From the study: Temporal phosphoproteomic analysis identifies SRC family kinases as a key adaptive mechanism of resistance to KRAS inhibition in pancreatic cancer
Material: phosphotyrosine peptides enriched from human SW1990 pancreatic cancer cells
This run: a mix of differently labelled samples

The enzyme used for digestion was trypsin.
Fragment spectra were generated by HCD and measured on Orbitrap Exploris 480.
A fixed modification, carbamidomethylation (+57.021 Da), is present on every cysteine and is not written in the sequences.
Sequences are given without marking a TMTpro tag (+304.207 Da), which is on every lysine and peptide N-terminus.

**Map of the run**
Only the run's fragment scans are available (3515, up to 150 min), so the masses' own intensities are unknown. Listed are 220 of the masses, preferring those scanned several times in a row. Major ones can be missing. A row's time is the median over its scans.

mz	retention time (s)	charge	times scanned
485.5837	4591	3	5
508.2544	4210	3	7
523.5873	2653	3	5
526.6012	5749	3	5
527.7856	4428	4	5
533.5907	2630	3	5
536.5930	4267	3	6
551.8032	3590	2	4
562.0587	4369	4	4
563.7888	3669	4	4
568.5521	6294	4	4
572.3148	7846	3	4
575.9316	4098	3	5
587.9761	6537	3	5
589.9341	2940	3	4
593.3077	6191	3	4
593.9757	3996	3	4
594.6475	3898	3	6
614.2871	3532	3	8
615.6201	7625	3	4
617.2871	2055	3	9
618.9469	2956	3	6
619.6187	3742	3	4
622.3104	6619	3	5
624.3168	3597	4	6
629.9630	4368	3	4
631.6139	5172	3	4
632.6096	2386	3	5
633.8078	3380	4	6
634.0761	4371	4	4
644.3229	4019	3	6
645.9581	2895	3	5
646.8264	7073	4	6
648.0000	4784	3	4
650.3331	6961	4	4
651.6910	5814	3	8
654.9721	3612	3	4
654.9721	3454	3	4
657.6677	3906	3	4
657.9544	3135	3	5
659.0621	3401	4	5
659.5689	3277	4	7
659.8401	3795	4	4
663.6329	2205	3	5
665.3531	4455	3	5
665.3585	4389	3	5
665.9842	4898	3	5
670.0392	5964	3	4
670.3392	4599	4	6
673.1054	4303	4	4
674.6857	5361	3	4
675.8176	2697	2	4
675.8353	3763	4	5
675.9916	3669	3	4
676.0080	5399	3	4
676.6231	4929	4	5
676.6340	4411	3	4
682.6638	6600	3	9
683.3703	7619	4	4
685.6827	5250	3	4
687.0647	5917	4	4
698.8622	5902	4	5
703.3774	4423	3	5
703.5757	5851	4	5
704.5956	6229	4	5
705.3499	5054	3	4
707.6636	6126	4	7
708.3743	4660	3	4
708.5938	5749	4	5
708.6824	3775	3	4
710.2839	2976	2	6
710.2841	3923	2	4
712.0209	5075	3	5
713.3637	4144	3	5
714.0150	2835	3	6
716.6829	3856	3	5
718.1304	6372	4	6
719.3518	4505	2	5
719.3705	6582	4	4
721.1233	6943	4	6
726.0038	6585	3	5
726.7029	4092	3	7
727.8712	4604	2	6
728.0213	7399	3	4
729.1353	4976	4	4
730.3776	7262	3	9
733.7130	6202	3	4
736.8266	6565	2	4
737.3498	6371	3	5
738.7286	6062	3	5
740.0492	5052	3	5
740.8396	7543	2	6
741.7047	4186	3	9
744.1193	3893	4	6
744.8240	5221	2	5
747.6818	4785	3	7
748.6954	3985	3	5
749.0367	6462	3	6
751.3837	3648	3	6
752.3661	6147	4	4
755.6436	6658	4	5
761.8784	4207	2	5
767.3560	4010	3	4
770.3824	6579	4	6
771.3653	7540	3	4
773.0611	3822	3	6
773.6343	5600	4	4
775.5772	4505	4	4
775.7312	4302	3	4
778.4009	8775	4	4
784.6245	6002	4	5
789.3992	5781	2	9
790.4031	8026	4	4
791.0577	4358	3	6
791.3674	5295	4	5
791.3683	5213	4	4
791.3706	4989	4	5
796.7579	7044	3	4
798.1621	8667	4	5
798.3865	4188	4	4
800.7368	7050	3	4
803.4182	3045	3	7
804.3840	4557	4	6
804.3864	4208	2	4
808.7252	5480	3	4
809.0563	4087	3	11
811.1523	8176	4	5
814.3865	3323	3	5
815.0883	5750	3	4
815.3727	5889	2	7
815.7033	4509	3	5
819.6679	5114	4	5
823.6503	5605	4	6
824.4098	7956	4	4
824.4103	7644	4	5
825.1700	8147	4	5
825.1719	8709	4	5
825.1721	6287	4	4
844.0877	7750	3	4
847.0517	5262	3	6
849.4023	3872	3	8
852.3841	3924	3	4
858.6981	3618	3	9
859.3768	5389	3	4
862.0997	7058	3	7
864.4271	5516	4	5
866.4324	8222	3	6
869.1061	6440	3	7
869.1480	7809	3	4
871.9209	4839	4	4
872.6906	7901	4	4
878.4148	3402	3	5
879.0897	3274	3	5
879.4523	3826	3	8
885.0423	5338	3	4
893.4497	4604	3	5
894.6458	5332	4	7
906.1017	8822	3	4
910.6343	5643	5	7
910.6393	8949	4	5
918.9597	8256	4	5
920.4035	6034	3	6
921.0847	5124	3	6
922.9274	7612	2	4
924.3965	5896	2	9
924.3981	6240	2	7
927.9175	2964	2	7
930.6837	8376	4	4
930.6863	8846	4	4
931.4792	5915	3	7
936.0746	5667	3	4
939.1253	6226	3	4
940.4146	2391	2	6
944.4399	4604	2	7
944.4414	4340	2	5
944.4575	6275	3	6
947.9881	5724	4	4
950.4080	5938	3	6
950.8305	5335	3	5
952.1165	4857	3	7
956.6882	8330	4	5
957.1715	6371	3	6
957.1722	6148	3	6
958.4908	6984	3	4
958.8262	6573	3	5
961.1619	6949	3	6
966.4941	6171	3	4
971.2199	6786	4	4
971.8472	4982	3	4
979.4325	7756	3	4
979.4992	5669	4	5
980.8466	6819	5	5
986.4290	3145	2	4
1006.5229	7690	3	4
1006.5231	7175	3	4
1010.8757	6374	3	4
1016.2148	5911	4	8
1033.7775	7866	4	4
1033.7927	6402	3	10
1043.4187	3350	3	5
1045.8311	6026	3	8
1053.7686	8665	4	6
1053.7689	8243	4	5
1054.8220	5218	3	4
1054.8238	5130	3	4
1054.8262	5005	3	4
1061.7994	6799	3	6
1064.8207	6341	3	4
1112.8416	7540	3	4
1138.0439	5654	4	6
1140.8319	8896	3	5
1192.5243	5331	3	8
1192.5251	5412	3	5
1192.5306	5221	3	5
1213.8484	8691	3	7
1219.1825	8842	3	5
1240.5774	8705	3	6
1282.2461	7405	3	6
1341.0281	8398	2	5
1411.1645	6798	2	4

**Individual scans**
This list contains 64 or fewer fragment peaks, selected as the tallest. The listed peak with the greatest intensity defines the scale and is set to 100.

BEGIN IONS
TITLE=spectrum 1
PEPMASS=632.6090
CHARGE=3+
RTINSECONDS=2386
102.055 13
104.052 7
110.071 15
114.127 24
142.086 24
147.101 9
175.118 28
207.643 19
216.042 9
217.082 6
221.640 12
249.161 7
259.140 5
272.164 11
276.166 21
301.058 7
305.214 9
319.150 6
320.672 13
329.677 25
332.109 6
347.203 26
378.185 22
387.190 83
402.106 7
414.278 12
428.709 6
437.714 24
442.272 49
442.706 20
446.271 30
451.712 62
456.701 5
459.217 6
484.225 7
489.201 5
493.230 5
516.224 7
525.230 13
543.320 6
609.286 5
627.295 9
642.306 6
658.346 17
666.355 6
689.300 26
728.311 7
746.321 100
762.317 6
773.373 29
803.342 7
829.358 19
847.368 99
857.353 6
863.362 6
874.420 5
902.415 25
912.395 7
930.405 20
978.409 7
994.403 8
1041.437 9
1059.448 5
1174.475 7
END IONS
Proposed peptide: HTDDEM(ox)TGY(ph)VATR
Estimated confidence: 0.99
Protein: Mitogen-activated protein kinase 14 (MAPK14, Q16539)
Annotated peaks: 102.055 = E immonium; 104.052 = M immonium; 110.071 = H immonium; 175.118 = y1; 216.042 = Y(ph) immonium; 217.082 = int(TD); 221.640 = b1++; 259.140 = y2-NH3; 272.164 = b2++; 276.166 = y2; 301.058 = int(GY(ph)); 305.214 = cleaved tag; 320.672 = b3-H2O++; 329.677 = b3++; 332.109 = int(TDD); 347.203 = y3; 378.185 = b4-H2O++; 387.190 = b4++; 402.106 = int(TGY(ph)); 414.278 = a1; 442.272 = b1; 442.706 = b5-H2O++; 446.271 = y4; 451.712 = b5++; 516.224 = b6-H2O++; 525.230 = b6++; 543.320 = b2; 658.346 = b3; 689.300 = y5; 728.311 = y6-H2O; 746.321 = y6; 773.373 = b4; 829.358 = y7-H2O; 847.368 = y7; 874.420 = a5; 902.415 = b5; 930.405 = y8-CH4SO; 994.403 = y8; 1059.448 = y9-CH4SO; 1174.475 = y10-CH4SO

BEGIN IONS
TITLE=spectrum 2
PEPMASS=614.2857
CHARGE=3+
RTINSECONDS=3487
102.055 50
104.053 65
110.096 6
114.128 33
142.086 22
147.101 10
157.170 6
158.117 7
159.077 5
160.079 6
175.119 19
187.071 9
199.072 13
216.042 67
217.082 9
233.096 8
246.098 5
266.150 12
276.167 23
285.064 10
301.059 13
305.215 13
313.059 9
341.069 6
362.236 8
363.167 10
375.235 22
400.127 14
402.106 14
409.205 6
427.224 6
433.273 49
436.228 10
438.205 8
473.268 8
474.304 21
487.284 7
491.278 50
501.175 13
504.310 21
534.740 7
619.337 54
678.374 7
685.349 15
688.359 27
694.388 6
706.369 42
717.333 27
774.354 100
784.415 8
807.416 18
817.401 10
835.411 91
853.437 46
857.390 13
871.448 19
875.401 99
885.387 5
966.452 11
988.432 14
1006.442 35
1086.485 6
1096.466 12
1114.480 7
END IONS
Proposed peptide: QADSEMTGY(ph)VVTR
Estimated confidence: 0.99
Protein: Mitogen-activated protein kinase 12 (MAPK12, P53778)
Annotated peaks: 102.055 = E immonium; 104.053 = M immonium; 159.077 = int(TG); 175.119 = y1; 187.071 = int(AD); 199.072 = int(SE-H2O); 216.042 = Y(ph) immonium; 217.082 = int(SE); 233.096 = int(MT); 276.167 = y2; 301.059 = int(GY(ph)); 305.215 = cleaved tag; 375.235 = y3; 400.127 = int(GY(ph)V); 402.106 = int(TGY(ph)); 433.273 = b1; 438.205 = y7++; 474.304 = y4; 487.284 = b2-NH3; 501.175 = int(TGY(ph)V); 504.310 = b2; 619.337 = b3; 678.374 = a4; 688.359 = b4-H2O; 706.369 = b4; 717.333 = y5; 774.354 = y6; 807.416 = a5; 817.401 = b5-H2O; 835.411 = b5; 857.390 = y7-H2O; 875.401 = y7; 966.452 = b6; 988.432 = y8-H2O; 1006.442 = y8

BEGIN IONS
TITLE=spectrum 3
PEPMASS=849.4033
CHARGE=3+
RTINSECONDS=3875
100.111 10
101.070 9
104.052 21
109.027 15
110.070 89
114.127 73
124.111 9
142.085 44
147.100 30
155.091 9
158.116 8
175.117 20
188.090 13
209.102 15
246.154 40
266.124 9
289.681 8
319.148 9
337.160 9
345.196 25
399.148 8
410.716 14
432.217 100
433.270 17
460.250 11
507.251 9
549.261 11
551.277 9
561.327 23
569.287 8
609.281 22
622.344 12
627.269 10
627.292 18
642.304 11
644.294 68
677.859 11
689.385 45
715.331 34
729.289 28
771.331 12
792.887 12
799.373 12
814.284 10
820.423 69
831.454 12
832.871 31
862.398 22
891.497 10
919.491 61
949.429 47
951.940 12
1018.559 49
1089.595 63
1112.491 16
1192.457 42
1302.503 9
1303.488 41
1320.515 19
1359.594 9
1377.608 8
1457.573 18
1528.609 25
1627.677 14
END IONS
Proposed peptide: QQQMVVAHQY(ph)SFAPDGEAR
Estimated confidence: 0.99
Protein: Tensin-3 (TNS3, Q68CZ2)
Annotated peaks: 101.070 = Q immonium; 104.052 = M immonium; 110.070 = H immonium; 175.117 = y1; 209.102 = int(AH); 246.154 = y2; 266.124 = int(HQ); 337.160 = int(AHQ); 399.148 = int(PDGE); 432.217 = y4; 433.270 = b1; 561.327 = b2; 627.269 = y6-NH3; 644.294 = y6; 677.859 = b9++; 689.385 = b3; 715.331 = y7; 729.289 = y12++; 799.373 = b10++; 820.423 = b4; 862.398 = y8; 891.497 = a5; 919.491 = b5; 949.429 = y9; 951.940 = b13++; 1018.559 = b6; 1089.595 = b7; 1192.457 = y10; 1302.503 = y11-H2O; 1303.488 = y11-NH3; 1320.515 = y11; 1457.573 = y12; 1528.609 = y13; 1627.677 = y14

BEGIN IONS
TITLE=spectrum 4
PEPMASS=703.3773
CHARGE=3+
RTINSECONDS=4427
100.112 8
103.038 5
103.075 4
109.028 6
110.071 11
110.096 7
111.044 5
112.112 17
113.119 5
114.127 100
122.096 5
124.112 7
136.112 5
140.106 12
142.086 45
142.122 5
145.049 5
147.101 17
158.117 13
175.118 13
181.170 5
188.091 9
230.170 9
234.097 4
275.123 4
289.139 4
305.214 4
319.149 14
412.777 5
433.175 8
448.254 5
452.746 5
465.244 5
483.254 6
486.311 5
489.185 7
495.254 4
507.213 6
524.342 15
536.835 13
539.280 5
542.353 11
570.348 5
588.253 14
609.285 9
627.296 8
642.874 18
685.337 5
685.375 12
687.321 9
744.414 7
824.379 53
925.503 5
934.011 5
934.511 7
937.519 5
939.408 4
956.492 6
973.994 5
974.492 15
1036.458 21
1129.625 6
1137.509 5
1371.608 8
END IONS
Proposed peptide: KSFTPDHVVY(ph)AR
Estimated confidence: 0.99
Protein: Caveolae-associated protein 1 (CAVIN1, Q6NZI2)
Annotated peaks: 110.071 = H immonium; 175.118 = y1; 305.214 = cleaved tag; 412.777 = b2++; 486.311 = b3++; 489.185 = y3; 536.835 = b4++; 588.253 = y4; 642.874 = b6++; 687.321 = y5; 824.379 = y6; 939.408 = y7; 1036.458 = y8; 1137.509 = y9; 1371.608 = y11

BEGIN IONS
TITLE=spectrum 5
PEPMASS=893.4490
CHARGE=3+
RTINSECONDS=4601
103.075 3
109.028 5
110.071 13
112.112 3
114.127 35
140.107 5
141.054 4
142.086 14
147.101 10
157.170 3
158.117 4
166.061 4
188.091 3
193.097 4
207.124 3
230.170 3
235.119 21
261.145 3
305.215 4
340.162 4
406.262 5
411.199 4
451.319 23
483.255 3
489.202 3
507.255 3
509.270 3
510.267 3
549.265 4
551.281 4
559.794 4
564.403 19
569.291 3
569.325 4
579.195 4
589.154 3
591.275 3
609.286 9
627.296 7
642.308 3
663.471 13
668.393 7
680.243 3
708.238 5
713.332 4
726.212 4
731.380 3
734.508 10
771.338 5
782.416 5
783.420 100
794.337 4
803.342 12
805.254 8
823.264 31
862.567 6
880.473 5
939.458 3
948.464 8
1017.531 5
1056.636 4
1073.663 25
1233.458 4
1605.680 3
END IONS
Proposed peptide: TYVDPHTY(ph)EDPNQAVLK
Estimated confidence: 0.99
Protein: Ephrin type-A receptor 2 (EPHA2, P29317)
Annotated peaks: 110.071 = H immonium; 207.124 = int(PH-CO); 235.119 = int(PH); 305.215 = cleaved tag; 340.162 = int(PNQ); 406.262 = b1; 411.199 = int(PNQA); 451.319 = y1; 509.270 = b6++; 510.267 = int(PNQAV); 559.794 = b7++; 564.403 = y2; 569.325 = b2; 579.195 = int(PHTY(ph)); 589.154 = int(TY(ph)ED); 663.471 = y3; 668.393 = b3; 708.238 = int(PHTY(ph)E); 734.508 = y4; 783.420 = b4; 794.337 = b10-H2O++; 803.342 = b10++; 823.264 = int(PHTY(ph)ED); 862.567 = y5; 880.473 = b5; 939.458 = y13-H2O++; 948.464 = y13++; 1017.531 = b6; 1056.636 = y7-NH3; 1073.663 = y7; 1605.680 = b10

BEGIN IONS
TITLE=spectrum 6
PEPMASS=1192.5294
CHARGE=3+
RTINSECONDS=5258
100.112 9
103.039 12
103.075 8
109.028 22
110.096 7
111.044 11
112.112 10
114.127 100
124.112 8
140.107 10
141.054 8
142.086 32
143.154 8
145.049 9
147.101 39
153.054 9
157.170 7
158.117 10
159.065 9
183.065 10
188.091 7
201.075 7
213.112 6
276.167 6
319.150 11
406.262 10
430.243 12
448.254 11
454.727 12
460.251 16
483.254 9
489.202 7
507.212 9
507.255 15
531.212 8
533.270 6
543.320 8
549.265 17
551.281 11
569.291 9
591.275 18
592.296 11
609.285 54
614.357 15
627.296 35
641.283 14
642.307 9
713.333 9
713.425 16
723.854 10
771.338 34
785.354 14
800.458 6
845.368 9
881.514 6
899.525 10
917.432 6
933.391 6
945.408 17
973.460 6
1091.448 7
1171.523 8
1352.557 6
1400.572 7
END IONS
Proposed peptide: THAVSVSETDDY(ph)AEIIDEEDTYTM(ox)PSTR
Estimated confidence: 0.90
Protein: Focal adhesion kinase 1 (PTK2, Q05397)
Annotated peaks: 276.167 = y2; 406.262 = b1; 460.251 = y4; 543.320 = b2; 614.357 = b3; 713.425 = b4; 723.854 = b11++; 800.458 = b5; 845.368 = b12++; 881.514 = b6-H2O; 899.525 = b6; 945.408 = b14++; 1171.523 = b18-H2O++

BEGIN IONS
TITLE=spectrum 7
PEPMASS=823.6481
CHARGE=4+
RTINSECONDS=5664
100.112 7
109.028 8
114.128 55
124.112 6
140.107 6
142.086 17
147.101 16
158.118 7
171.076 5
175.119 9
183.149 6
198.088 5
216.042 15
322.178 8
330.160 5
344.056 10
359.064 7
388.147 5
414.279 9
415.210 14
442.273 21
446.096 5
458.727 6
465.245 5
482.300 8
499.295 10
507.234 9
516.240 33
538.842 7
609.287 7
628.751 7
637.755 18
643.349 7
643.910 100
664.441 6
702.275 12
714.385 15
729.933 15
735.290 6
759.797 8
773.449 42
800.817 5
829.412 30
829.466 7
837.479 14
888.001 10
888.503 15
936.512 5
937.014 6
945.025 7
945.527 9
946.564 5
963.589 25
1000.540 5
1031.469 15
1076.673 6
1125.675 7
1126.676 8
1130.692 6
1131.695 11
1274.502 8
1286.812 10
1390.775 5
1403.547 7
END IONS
Proposed peptide: HGSGADSDY(ph)ENTQSGDPLLGLEGKR
Estimated confidence: 0.99
Protein: ARF GTPase-activating protein GIT1 (GIT1, Q9Y2X7)
Annotated peaks: 175.119 = y1; 216.042 = Y(ph) immonium; 322.178 = b4++; 359.064 = int(DY(ph)); 388.147 = int(QSGD); 414.279 = a1; 415.210 = b6++; 442.273 = b1; 446.096 = int(SDY(ph)); 458.727 = b7++; 482.300 = y6++; 499.295 = b2; 507.234 = b8-H2O++; 516.240 = b8++; 538.842 = y7++; 628.751 = b9-H2O++; 637.755 = b9++; 643.349 = b4; 643.910 = y9++; 664.441 = y3; 702.275 = b10++; 714.385 = b5; 729.933 = y11++; 773.449 = y12++; 800.817 = b12-H2O++; 829.412 = b6; 837.479 = y13++; 888.001 = y14++; 888.503 = y14++ isotope; 936.512 = y15-NH3++; 937.014 = y15-NH3++ isotope; 945.025 = y15++; 945.527 = y15++ isotope; 946.564 = y6-NH3; 963.589 = y6; 1000.540 = y16-H2O++; 1031.469 = b8; 1076.673 = y7; 1274.502 = b9; 1286.812 = y9; 1403.547 = b10

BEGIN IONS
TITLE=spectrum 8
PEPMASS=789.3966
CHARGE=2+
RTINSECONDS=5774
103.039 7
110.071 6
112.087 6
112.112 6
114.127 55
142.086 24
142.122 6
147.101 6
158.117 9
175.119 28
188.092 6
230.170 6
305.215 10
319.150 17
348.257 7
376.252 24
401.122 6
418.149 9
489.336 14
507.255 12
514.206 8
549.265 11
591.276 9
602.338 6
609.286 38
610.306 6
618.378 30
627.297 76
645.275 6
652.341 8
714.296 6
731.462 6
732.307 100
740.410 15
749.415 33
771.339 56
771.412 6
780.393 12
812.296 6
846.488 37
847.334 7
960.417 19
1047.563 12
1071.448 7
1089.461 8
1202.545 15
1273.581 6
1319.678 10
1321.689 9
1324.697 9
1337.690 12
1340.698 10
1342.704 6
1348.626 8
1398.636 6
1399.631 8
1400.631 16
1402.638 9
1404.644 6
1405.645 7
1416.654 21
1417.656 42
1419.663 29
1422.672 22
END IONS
Proposed peptide: ALELDSNLY(ph)R
Estimated confidence: 0.99
Protein: Myosin-9 (MYH9, P35579)
Annotated peaks: 112.087 = R-NH3 immonium; 175.119 = y1; 305.215 = cleaved tag; 348.257 = a1; 376.252 = b1; 401.122 = y2-NH3; 418.149 = y2; 489.336 = b2; 514.206 = y3-NH3; 618.378 = b3; 645.275 = y4; 714.296 = y5-H2O; 731.462 = b4; 732.307 = y5; 740.410 = prec-H3PO4++; 780.393 = prec-H2O++; 846.488 = b5; 847.334 = y6; 960.417 = y7; 1047.563 = b7; 1071.448 = y8-H2O; 1089.461 = y8; 1202.545 = y9

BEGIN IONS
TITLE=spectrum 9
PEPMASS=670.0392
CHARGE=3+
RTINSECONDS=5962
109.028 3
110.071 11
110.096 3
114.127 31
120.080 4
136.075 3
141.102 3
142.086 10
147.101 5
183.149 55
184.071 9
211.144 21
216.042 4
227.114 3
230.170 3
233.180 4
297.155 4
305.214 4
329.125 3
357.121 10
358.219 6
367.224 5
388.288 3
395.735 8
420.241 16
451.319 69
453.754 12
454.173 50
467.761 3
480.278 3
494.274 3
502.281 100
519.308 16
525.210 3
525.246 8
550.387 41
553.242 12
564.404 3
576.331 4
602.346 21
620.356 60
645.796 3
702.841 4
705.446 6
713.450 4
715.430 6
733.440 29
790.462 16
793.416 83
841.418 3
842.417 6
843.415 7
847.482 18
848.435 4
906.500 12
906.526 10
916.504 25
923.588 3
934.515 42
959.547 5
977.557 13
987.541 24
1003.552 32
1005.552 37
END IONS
Proposed peptide: DVTIGGSAPIY(ph)VK
Estimated confidence: 0.99
Protein: Partitioning defective 3 homolog (PARD3, Q8TEW0)
Annotated peaks: 136.075 = Y immonium; 183.149 = int(PI-CO); 211.144 = int(PI); 216.042 = Y(ph) immonium; 305.214 = cleaved tag; 329.125 = int(IY(ph)-CO); 357.121 = int(IY(ph)); 420.241 = b1; 451.319 = y1; 453.754 = y4++; 454.173 = int(PIY(ph)); 502.281 = y5++; 519.308 = b2; 525.210 = int(APIY(ph)); 550.387 = y2; 553.242 = int(PIY(ph)V); 602.346 = b3-H2O; 620.356 = b3; 705.446 = a4; 715.430 = b4-H2O; 733.440 = b4; 790.462 = b5; 793.416 = y3; 847.482 = b6; 906.500 = y4; 916.504 = b7-H2O; 934.515 = b7; 977.557 = a8; 987.541 = b8-H2O; 1003.552 = y5; 1005.552 = b8

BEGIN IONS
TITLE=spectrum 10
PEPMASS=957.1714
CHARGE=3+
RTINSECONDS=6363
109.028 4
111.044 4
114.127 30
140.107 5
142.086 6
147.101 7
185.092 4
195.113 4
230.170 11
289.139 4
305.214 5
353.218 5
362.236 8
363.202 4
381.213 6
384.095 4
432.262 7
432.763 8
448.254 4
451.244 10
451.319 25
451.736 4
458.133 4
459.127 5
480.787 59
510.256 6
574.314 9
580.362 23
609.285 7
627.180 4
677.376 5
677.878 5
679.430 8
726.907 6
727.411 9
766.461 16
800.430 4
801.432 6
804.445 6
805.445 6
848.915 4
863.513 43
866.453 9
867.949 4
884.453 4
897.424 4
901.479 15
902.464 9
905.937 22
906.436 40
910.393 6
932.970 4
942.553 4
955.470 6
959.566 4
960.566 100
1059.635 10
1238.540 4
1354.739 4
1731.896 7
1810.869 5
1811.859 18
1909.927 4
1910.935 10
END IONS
Proposed peptide: GPNGRDPLLEVY(ph)DVPPSVEK
Estimated confidence: 0.99
Protein: Breast cancer anti-estrogen resistance protein 1 (BCAR1, P56945)
Annotated peaks: 185.092 = int(PS); 195.113 = int(PP); 305.214 = cleaved tag; 362.236 = b1; 381.213 = int(VPPS); 432.262 = y5++; 432.763 = y5++ isotope; 451.244 = b6++; 451.319 = y1; 458.133 = int(VY(ph)D); 480.787 = y6++; 510.256 = int(PPSVE); 580.362 = y2; 677.376 = b10++; 677.878 = b10++ isotope; 679.430 = y3; 726.907 = b11++; 727.411 = b11++ isotope; 766.461 = y4; 863.513 = y5; 884.453 = b6-NH3; 897.424 = b13-NH3++; 901.479 = b6; 905.937 = b13++; 906.436 = b13++ isotope; 942.553 = y6-H2O; 955.470 = b14++; 960.566 = y6; 1059.635 = y7; 1810.869 = b13; 1909.927 = b14

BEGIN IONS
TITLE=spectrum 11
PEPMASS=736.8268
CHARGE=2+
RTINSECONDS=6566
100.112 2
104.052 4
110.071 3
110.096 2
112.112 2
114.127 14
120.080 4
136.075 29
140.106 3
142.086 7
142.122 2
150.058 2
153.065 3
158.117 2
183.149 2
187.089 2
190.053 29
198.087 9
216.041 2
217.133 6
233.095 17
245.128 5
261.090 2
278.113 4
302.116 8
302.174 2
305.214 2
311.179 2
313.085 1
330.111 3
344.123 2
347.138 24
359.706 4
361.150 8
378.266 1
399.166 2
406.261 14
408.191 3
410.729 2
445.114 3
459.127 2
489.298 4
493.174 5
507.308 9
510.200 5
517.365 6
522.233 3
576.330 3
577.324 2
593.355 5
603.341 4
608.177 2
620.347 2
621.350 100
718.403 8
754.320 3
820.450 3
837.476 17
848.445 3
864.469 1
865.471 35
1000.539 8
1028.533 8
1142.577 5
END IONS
Proposed peptide: TTNPFYNT(ph)M
Estimated confidence: 0.99
Protein: Protein phosphatase Slingshot homolog 2 (SSH2, Q76I76)
Annotated peaks: 104.052 = M immonium; 120.080 = F immonium; 136.075 = Y immonium; 150.058 = y1; 217.133 = int(PF-CO); 233.095 = y2-H3PO4; 245.128 = int(PF); 278.113 = int(YN); 305.214 = cleaved tag; 347.138 = y3-H3PO4; 378.266 = a1; 406.261 = b1; 408.191 = int(PFY); 445.114 = y3; 459.127 = int(YNT(ph)); 489.298 = b2-H2O; 507.308 = b2; 510.200 = y4-H3PO4; 522.233 = int(NPFY); 593.355 = a3; 603.341 = b3-H2O; 608.177 = y4; 621.350 = b3; 718.403 = b4; 754.320 = y6-H3PO4; 837.476 = a5; 848.445 = b5-NH3; 865.471 = b5; 1000.539 = a6; 1028.533 = b6; 1142.577 = b7

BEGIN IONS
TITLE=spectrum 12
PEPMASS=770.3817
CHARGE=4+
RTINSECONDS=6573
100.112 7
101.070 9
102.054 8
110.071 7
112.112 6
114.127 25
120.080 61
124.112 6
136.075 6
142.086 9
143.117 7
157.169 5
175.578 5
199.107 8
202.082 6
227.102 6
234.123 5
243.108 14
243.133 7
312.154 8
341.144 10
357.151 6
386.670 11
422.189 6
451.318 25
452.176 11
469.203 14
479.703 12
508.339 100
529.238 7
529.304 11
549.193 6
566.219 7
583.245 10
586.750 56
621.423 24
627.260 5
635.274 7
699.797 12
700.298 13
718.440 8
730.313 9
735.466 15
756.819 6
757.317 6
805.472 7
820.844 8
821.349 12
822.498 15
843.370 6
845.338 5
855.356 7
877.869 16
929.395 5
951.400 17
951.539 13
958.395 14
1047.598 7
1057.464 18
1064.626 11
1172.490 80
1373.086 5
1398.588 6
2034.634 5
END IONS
Proposed peptide: SHY(ph)ADVDPENQNFLLESNLGK
Estimated confidence: 0.99
Protein: Sodium-coupled neutral amino acid symporter 2 (SLC38A2, Q96QD8)
Annotated peaks: 101.070 = Q immonium; 102.054 = E immonium; 110.071 = H immonium; 120.080 = F immonium; 136.075 = Y immonium; 199.107 = int(PE-CO); 202.082 = int(SN); 227.102 = int(PE); 243.108 = int(NQ); 243.133 = int(LE); 312.154 = int(VDP); 341.144 = int(PEN); 357.151 = int(NQN); 386.670 = b3++; 422.189 = b4++; 451.318 = y1; 469.203 = int(PENQ); 479.703 = b5++; 508.339 = y2; 529.238 = b6++; 529.304 = b2; 583.245 = int(PENQN); 586.750 = b7++; 621.423 = y3; 635.274 = b8++; 699.797 = b9++; 700.298 = b9++ isotope; 718.440 = y4-NH3; 730.313 = int(PENQNF); 735.466 = y4; 756.819 = b10++; 757.317 = b10++ isotope; 805.472 = y5-NH3; 820.844 = b11++; 821.349 = b11++ isotope; 822.498 = y5; 843.370 = b4; 877.869 = b12++; 951.400 = b13++; 951.539 = y6; 958.395 = b5; 1047.598 = y7-NH3; 1057.464 = b6; 1064.626 = y7; 1172.490 = b7; 1398.588 = b9

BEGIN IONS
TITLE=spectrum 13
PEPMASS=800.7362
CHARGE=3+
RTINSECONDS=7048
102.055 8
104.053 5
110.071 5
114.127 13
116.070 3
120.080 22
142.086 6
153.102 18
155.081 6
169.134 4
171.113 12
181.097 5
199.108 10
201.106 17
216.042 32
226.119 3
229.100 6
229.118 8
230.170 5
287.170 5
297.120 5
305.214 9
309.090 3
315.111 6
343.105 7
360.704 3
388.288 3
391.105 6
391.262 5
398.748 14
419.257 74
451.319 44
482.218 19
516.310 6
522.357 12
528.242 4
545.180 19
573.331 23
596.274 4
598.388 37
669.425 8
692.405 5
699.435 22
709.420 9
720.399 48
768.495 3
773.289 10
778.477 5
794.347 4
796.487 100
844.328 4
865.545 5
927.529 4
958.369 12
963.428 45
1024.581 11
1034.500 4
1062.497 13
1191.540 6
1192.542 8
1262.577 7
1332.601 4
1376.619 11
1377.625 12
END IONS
Proposed peptide: NPGFY(ph)VEANPMPTFK
Estimated confidence: 0.99
Protein: 1-phosphatidylinositol 4,5-bisphosphate phosphodiesterase gamma-1 (PLCG1, P19174)
Annotated peaks: 102.055 = E immonium; 104.053 = M immonium; 120.080 = F immonium; 155.081 = int(PG); 171.113 = int(PT-CO); 181.097 = int(PT-H2O); 199.108 = int(PT); 201.106 = int(PM-CO); 216.042 = Y(ph) immonium; 229.100 = int(PM); 229.118 = int(VE); 305.214 = cleaved tag; 315.111 = int(Y(ph)V-CO); 343.105 = int(Y(ph)V); 391.105 = int(FY(ph)); 391.262 = a1; 398.748 = y4++; 419.257 = b1; 451.319 = y1; 516.310 = b2; 545.180 = int(PGFY(ph)); 573.331 = b3; 598.388 = y2; 692.405 = a4; 699.435 = y3; 720.399 = b4; 773.289 = int(PGFY(ph)VE); 778.477 = y4-H2O; 796.487 = y4; 927.529 = y5; 963.428 = b5; 1024.581 = y6; 1034.500 = a6; 1062.497 = b6; 1191.540 = b7; 1192.542 = b7 isotope; 1262.577 = b8; 1376.619 = b9; 1377.625 = b9 isotope

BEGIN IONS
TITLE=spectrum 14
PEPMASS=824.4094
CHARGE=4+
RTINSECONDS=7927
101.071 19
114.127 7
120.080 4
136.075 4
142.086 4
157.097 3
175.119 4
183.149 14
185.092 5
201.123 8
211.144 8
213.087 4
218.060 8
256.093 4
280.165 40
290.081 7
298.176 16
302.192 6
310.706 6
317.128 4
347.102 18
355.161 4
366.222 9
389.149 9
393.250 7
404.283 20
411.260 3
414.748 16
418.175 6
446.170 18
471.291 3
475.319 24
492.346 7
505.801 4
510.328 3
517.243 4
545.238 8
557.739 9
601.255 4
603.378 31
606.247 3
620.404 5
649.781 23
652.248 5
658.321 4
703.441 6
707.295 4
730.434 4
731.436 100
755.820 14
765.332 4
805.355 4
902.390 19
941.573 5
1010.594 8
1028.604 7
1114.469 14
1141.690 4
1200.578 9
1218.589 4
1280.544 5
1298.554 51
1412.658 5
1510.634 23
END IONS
Proposed peptide: VAQQPLSLVGCEVVPDPSPDHLY(ph)SFR
Estimated confidence: 0.99
Protein: Actin filament-associated protein 1-like 2 (AFAP1L2, Q8N4X5)
Annotated peaks: 101.071 = Q immonium; 120.080 = F immonium; 136.075 = Y immonium; 157.097 = int(VG); 175.119 = y1; 183.149 = int(PL-CO); 185.092 = int(PS); 201.123 = int(LS); 211.144 = int(PL); 213.087 = int(PD); 218.060 = int(GC); 280.165 = int(PLS-H2O); 290.081 = int(CE); 298.176 = int(PLS); 317.128 = int(VGC); 347.102 = int(GCE); 389.149 = int(CEV); 404.283 = b1; 411.260 = int(PLSL); 446.170 = int(VGCE); 475.319 = b2; 510.328 = int(PLSLV); 557.739 = y8++; 601.255 = y9++; 603.378 = b3; 649.781 = y10++; 652.248 = y4; 703.441 = a4; 707.295 = y11++; 731.436 = b4; 755.820 = y12++; 765.332 = y5; 805.355 = y13++; 902.390 = y6; 941.573 = b6; 1010.594 = b7-H2O; 1028.604 = b7; 1114.469 = y8; 1141.690 = b8; 1280.544 = y10-H2O; 1298.554 = y10; 1510.634 = y12

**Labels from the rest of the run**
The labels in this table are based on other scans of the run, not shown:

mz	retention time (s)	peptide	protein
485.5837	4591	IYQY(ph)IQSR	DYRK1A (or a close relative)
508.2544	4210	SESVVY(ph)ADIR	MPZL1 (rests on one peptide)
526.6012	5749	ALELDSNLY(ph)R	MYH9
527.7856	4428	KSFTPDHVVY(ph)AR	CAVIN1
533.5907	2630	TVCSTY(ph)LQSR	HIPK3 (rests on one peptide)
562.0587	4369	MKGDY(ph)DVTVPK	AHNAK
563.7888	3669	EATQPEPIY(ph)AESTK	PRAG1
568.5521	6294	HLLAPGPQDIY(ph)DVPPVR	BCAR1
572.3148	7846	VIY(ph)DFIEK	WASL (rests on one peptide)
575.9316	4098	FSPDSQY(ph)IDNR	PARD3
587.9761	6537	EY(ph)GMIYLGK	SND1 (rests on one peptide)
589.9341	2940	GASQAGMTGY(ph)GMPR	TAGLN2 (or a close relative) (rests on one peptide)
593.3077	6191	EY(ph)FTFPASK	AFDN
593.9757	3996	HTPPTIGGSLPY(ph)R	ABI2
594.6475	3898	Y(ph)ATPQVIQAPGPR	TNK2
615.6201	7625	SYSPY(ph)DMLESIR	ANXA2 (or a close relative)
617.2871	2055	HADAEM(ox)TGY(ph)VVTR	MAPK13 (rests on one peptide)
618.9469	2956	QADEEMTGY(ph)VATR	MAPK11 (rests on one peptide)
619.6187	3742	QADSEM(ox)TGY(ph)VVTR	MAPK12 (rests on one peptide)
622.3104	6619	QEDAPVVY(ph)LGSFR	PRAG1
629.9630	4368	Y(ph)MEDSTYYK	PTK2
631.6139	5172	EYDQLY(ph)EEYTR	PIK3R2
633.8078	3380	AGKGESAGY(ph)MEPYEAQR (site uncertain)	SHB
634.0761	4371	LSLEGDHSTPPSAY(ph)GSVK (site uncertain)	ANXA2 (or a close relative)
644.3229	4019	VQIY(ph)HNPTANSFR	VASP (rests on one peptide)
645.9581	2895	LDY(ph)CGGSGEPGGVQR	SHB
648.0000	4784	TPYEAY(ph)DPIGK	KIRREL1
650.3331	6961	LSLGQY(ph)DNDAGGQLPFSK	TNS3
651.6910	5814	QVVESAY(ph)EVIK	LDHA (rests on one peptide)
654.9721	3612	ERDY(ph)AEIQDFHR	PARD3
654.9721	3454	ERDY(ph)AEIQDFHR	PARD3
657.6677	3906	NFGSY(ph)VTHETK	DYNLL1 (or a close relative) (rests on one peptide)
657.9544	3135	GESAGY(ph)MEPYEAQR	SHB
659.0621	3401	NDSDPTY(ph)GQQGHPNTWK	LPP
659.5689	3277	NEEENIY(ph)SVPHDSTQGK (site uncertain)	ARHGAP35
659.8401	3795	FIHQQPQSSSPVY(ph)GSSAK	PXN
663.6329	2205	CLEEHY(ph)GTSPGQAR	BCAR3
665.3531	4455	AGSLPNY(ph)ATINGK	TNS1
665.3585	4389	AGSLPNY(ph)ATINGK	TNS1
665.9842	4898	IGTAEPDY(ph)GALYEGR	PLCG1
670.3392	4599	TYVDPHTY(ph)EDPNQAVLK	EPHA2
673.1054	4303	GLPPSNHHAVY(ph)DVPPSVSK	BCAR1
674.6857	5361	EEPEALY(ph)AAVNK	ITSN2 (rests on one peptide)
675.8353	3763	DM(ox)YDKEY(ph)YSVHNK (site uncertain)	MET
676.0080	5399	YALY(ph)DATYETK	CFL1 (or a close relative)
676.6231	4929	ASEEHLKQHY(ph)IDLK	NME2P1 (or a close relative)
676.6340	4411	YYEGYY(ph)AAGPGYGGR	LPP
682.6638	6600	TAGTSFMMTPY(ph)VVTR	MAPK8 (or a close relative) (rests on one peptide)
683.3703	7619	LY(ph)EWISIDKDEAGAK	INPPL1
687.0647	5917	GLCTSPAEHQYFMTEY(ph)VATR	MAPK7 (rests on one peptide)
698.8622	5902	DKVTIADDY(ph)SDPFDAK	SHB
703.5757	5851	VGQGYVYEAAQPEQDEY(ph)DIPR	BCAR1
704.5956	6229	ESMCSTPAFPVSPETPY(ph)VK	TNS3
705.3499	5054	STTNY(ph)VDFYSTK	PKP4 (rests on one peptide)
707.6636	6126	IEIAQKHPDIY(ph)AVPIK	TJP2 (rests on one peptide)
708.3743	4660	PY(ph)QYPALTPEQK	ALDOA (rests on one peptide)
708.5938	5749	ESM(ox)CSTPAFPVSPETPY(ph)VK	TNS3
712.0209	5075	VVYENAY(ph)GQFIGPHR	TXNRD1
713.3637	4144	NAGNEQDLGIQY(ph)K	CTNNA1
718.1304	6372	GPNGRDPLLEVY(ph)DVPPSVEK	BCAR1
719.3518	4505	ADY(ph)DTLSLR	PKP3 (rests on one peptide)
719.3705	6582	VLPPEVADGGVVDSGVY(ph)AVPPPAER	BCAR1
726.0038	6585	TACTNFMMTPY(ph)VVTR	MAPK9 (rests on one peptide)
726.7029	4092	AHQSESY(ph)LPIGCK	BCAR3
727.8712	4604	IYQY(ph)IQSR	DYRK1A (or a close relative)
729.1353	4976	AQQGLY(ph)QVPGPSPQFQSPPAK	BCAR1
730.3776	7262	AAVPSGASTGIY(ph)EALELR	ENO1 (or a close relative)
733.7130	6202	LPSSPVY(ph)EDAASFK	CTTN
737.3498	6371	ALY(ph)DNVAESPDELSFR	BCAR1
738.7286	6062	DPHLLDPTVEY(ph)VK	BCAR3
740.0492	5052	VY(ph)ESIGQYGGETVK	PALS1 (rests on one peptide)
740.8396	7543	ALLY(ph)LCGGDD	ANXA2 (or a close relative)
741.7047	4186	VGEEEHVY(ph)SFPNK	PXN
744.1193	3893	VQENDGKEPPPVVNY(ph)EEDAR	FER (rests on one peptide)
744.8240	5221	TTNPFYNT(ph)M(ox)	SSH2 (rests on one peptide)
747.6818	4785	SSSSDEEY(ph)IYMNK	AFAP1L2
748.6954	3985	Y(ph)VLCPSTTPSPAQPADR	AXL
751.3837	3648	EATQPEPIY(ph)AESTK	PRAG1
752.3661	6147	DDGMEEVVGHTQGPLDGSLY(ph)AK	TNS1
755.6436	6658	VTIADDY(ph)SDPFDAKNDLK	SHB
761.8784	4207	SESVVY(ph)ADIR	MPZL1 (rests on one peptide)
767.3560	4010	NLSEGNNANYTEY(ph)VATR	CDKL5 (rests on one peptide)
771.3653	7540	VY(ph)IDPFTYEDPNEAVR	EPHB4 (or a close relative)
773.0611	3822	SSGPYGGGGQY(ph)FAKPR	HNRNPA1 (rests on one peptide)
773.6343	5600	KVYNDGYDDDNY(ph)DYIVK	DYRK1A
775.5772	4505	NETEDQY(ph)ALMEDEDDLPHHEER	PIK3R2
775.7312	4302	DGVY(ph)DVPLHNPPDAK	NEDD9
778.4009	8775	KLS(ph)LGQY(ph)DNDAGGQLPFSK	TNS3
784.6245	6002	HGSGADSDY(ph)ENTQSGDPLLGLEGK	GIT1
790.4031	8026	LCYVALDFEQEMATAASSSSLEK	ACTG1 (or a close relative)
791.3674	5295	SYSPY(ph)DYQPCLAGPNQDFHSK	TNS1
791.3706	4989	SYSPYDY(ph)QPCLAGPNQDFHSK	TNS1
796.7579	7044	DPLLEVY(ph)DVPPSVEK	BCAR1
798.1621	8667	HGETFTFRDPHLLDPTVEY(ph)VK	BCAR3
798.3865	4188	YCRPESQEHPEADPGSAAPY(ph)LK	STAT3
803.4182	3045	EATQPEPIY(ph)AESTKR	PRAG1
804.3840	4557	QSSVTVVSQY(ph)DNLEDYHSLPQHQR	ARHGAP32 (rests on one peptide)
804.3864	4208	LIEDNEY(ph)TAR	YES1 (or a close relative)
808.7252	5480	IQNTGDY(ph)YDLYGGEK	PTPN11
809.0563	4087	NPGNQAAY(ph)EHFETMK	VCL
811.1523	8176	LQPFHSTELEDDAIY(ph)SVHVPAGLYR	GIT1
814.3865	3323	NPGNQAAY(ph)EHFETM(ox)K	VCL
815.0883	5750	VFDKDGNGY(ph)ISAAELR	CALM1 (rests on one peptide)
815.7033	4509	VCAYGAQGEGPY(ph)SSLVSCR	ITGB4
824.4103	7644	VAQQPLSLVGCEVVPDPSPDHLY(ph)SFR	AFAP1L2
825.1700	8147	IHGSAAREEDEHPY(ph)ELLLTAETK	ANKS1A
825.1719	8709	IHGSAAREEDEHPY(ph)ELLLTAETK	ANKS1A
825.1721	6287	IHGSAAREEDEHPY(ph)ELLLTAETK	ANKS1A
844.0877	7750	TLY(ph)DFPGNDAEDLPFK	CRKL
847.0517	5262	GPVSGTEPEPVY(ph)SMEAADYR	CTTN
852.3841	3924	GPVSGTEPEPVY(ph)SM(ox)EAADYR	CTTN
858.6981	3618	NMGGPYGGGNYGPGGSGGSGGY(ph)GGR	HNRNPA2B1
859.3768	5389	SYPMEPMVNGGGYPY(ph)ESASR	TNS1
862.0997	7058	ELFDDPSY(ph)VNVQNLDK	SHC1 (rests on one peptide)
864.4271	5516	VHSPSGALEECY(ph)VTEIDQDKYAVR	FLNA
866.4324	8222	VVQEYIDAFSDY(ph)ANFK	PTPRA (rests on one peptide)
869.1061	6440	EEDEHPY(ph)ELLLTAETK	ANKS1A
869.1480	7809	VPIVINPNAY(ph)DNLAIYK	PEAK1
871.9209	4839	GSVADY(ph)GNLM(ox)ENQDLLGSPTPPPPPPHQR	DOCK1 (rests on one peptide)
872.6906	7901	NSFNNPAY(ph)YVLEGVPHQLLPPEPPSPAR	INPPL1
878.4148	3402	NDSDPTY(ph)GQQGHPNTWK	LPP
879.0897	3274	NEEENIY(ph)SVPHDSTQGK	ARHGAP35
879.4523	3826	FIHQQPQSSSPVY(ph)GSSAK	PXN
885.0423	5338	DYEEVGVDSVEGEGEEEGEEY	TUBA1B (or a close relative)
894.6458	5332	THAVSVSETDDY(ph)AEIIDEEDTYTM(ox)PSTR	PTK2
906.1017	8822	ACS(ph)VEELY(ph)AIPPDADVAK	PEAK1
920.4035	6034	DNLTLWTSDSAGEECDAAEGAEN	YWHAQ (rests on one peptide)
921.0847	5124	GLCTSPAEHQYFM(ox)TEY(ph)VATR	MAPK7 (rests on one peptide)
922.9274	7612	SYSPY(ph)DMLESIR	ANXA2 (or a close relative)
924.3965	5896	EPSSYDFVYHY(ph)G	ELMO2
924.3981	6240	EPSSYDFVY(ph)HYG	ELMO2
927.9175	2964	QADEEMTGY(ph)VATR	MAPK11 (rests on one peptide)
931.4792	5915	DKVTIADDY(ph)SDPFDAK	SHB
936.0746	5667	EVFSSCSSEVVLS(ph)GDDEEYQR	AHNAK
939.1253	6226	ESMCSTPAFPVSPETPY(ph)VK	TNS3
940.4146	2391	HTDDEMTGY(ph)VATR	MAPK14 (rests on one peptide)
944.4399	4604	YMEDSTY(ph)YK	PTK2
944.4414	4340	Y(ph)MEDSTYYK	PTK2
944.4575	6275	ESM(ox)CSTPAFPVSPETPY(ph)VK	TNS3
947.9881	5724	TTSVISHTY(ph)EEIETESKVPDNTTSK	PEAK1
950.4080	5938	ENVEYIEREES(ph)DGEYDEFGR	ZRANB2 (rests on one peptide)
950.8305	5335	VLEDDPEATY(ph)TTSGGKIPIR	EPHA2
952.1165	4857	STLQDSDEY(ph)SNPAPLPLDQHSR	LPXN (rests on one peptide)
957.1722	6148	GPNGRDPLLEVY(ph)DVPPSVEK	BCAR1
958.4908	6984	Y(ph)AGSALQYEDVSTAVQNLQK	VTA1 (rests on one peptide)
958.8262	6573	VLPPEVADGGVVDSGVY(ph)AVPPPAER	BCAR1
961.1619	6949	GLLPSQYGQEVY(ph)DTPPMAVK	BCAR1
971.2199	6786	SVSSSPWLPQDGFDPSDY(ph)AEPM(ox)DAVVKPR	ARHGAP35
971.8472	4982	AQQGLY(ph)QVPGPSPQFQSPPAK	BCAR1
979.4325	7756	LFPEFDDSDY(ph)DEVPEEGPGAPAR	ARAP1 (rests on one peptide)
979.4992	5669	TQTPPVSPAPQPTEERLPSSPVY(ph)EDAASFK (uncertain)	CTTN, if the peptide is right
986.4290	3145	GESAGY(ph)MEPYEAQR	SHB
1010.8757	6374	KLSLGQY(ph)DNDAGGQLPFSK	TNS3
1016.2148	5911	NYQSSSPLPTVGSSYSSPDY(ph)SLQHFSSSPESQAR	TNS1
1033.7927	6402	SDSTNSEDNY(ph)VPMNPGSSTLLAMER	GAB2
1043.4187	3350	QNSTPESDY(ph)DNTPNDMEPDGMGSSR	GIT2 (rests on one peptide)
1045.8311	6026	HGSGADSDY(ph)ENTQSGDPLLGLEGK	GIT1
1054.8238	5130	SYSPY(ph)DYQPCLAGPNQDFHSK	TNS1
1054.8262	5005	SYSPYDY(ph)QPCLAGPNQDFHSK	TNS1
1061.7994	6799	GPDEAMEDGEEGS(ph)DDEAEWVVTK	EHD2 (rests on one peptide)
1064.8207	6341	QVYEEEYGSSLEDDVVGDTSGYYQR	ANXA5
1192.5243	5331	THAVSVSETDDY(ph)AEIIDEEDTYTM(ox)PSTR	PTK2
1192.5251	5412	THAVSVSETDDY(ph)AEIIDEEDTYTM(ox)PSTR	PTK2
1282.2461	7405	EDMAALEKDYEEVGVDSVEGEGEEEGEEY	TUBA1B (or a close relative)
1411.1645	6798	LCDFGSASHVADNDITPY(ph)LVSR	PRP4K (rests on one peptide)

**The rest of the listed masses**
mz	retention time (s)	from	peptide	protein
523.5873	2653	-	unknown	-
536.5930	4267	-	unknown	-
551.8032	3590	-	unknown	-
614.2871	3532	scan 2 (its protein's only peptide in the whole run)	QADSEMTGY(ph)VVTR	MAPK12 (rests on one peptide)
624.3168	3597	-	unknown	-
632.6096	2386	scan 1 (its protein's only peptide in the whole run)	HTDDEM(ox)TGY(ph)VATR	MAPK14 (rests on one peptide)
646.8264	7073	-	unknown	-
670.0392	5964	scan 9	DVTIGGSAPIY(ph)VK	PARD3
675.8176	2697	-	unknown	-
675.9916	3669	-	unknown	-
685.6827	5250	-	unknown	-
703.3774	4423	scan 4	KSFTPDHVVY(ph)AR	CAVIN1
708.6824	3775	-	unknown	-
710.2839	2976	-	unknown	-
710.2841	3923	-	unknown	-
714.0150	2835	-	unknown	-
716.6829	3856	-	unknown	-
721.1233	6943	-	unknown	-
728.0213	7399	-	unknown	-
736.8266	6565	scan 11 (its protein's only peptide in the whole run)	TTNPFYNT(ph)M	SSH2 (rests on one peptide)
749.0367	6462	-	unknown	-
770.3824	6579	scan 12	SHY(ph)ADVDPENQNFLLESNLGK	SLC38A2
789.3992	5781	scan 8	ALELDSNLY(ph)R	MYH9
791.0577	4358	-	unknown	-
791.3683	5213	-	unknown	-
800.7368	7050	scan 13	NPGFY(ph)VEANPMPTFK	PLCG1
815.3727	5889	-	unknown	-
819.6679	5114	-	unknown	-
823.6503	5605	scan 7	HGSGADSDY(ph)ENTQSGDPLLGLEGKR	GIT1
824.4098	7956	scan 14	VAQQPLSLVGCEVVPDPSPDHLY(ph)SFR	AFAP1L2
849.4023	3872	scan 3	QQQMVVAHQY(ph)SFAPDGEAR	TNS3
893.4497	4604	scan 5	TYVDPHTY(ph)EDPNQAVLK	EPHA2
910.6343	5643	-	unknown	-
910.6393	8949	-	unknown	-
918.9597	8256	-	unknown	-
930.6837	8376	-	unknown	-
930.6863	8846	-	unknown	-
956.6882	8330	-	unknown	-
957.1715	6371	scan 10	GPNGRDPLLEVY(ph)DVPPSVEK	BCAR1
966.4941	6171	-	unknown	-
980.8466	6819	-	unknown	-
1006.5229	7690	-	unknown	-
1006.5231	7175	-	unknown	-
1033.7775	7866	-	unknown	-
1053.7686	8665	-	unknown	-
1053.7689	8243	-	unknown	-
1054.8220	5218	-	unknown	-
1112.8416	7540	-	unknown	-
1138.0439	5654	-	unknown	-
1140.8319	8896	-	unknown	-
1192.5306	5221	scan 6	THAVSVSETDDY(ph)AEIIDEEDTYTM(ox)PSTR	PTK2
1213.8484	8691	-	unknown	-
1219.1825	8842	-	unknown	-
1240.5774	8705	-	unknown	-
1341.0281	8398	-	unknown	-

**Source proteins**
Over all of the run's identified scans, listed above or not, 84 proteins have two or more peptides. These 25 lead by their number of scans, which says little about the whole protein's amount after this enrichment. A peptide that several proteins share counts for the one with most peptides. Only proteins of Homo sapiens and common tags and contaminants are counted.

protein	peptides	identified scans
Breast cancer anti-estrogen resistance protein 1 (BCAR1, P56945)	13	232
Focal adhesion kinase 1 (PTK2, Q05397)	4	174
Tensin-1 (TNS1, Q9HBL0)	11	87
Tensin-3 (TNS3, Q68CZ2)	6	83
Glycogen synthase kinase-3 beta (GSK3B, P49841) (or a close relative)	2	79
SH2 domain-containing adapter protein B (SHB, Q15464)	9	73
Kanadaptin (SLC4A1AP, Q9BWU0)	2	69
Breast cancer anti-estrogen resistance protein 3 (BCAR3, O75815)	6	55
Annexin A2 (ANXA2, P07355)	8	50
Ankyrin repeat and SAM domain-containing protein 1A (ANKS1A, Q92625)	4	48
Paxillin (PXN, P49023)	3	48
Talin-1 (TLN1, Q9Y490)	4	42
Caveolin-1 (CAV1, Q03135)	3	38
Actin, cytoplasmic 2 (ACTG1, P63261) (or a close relative)	7	35
Inactive tyrosine-protein kinase PEAK1 (PEAK1, Q9H792)	7	35
Vinculin (VCL, P18206)	2	33
ARF GTPase-activating protein GIT1 (GIT1, Q9Y2X7)	5	31
Inactive tyrosine-protein kinase PRAG1 (PRAG1, Q86YV5)	5	31
Rho GTPase-activating protein 35 (ARHGAP35, Q9NRY4)	3	30
Partitioning defective 3 homolog (PARD3, Q8TEW0)	5	29
Engulfment and cell motility protein 2 (ELMO2, Q96JJ3)	2	29
Caveolae-associated protein 1 (CAVIN1, Q6NZI2)	4	28
Sodium-coupled neutral amino acid symporter 2 (SLC38A2, Q96QD8)	3	28
Ephrin type-A receptor 2 (EPHA2, P29317)	3	27
Lipoma-preferred partner (LPP, Q93052)	4	26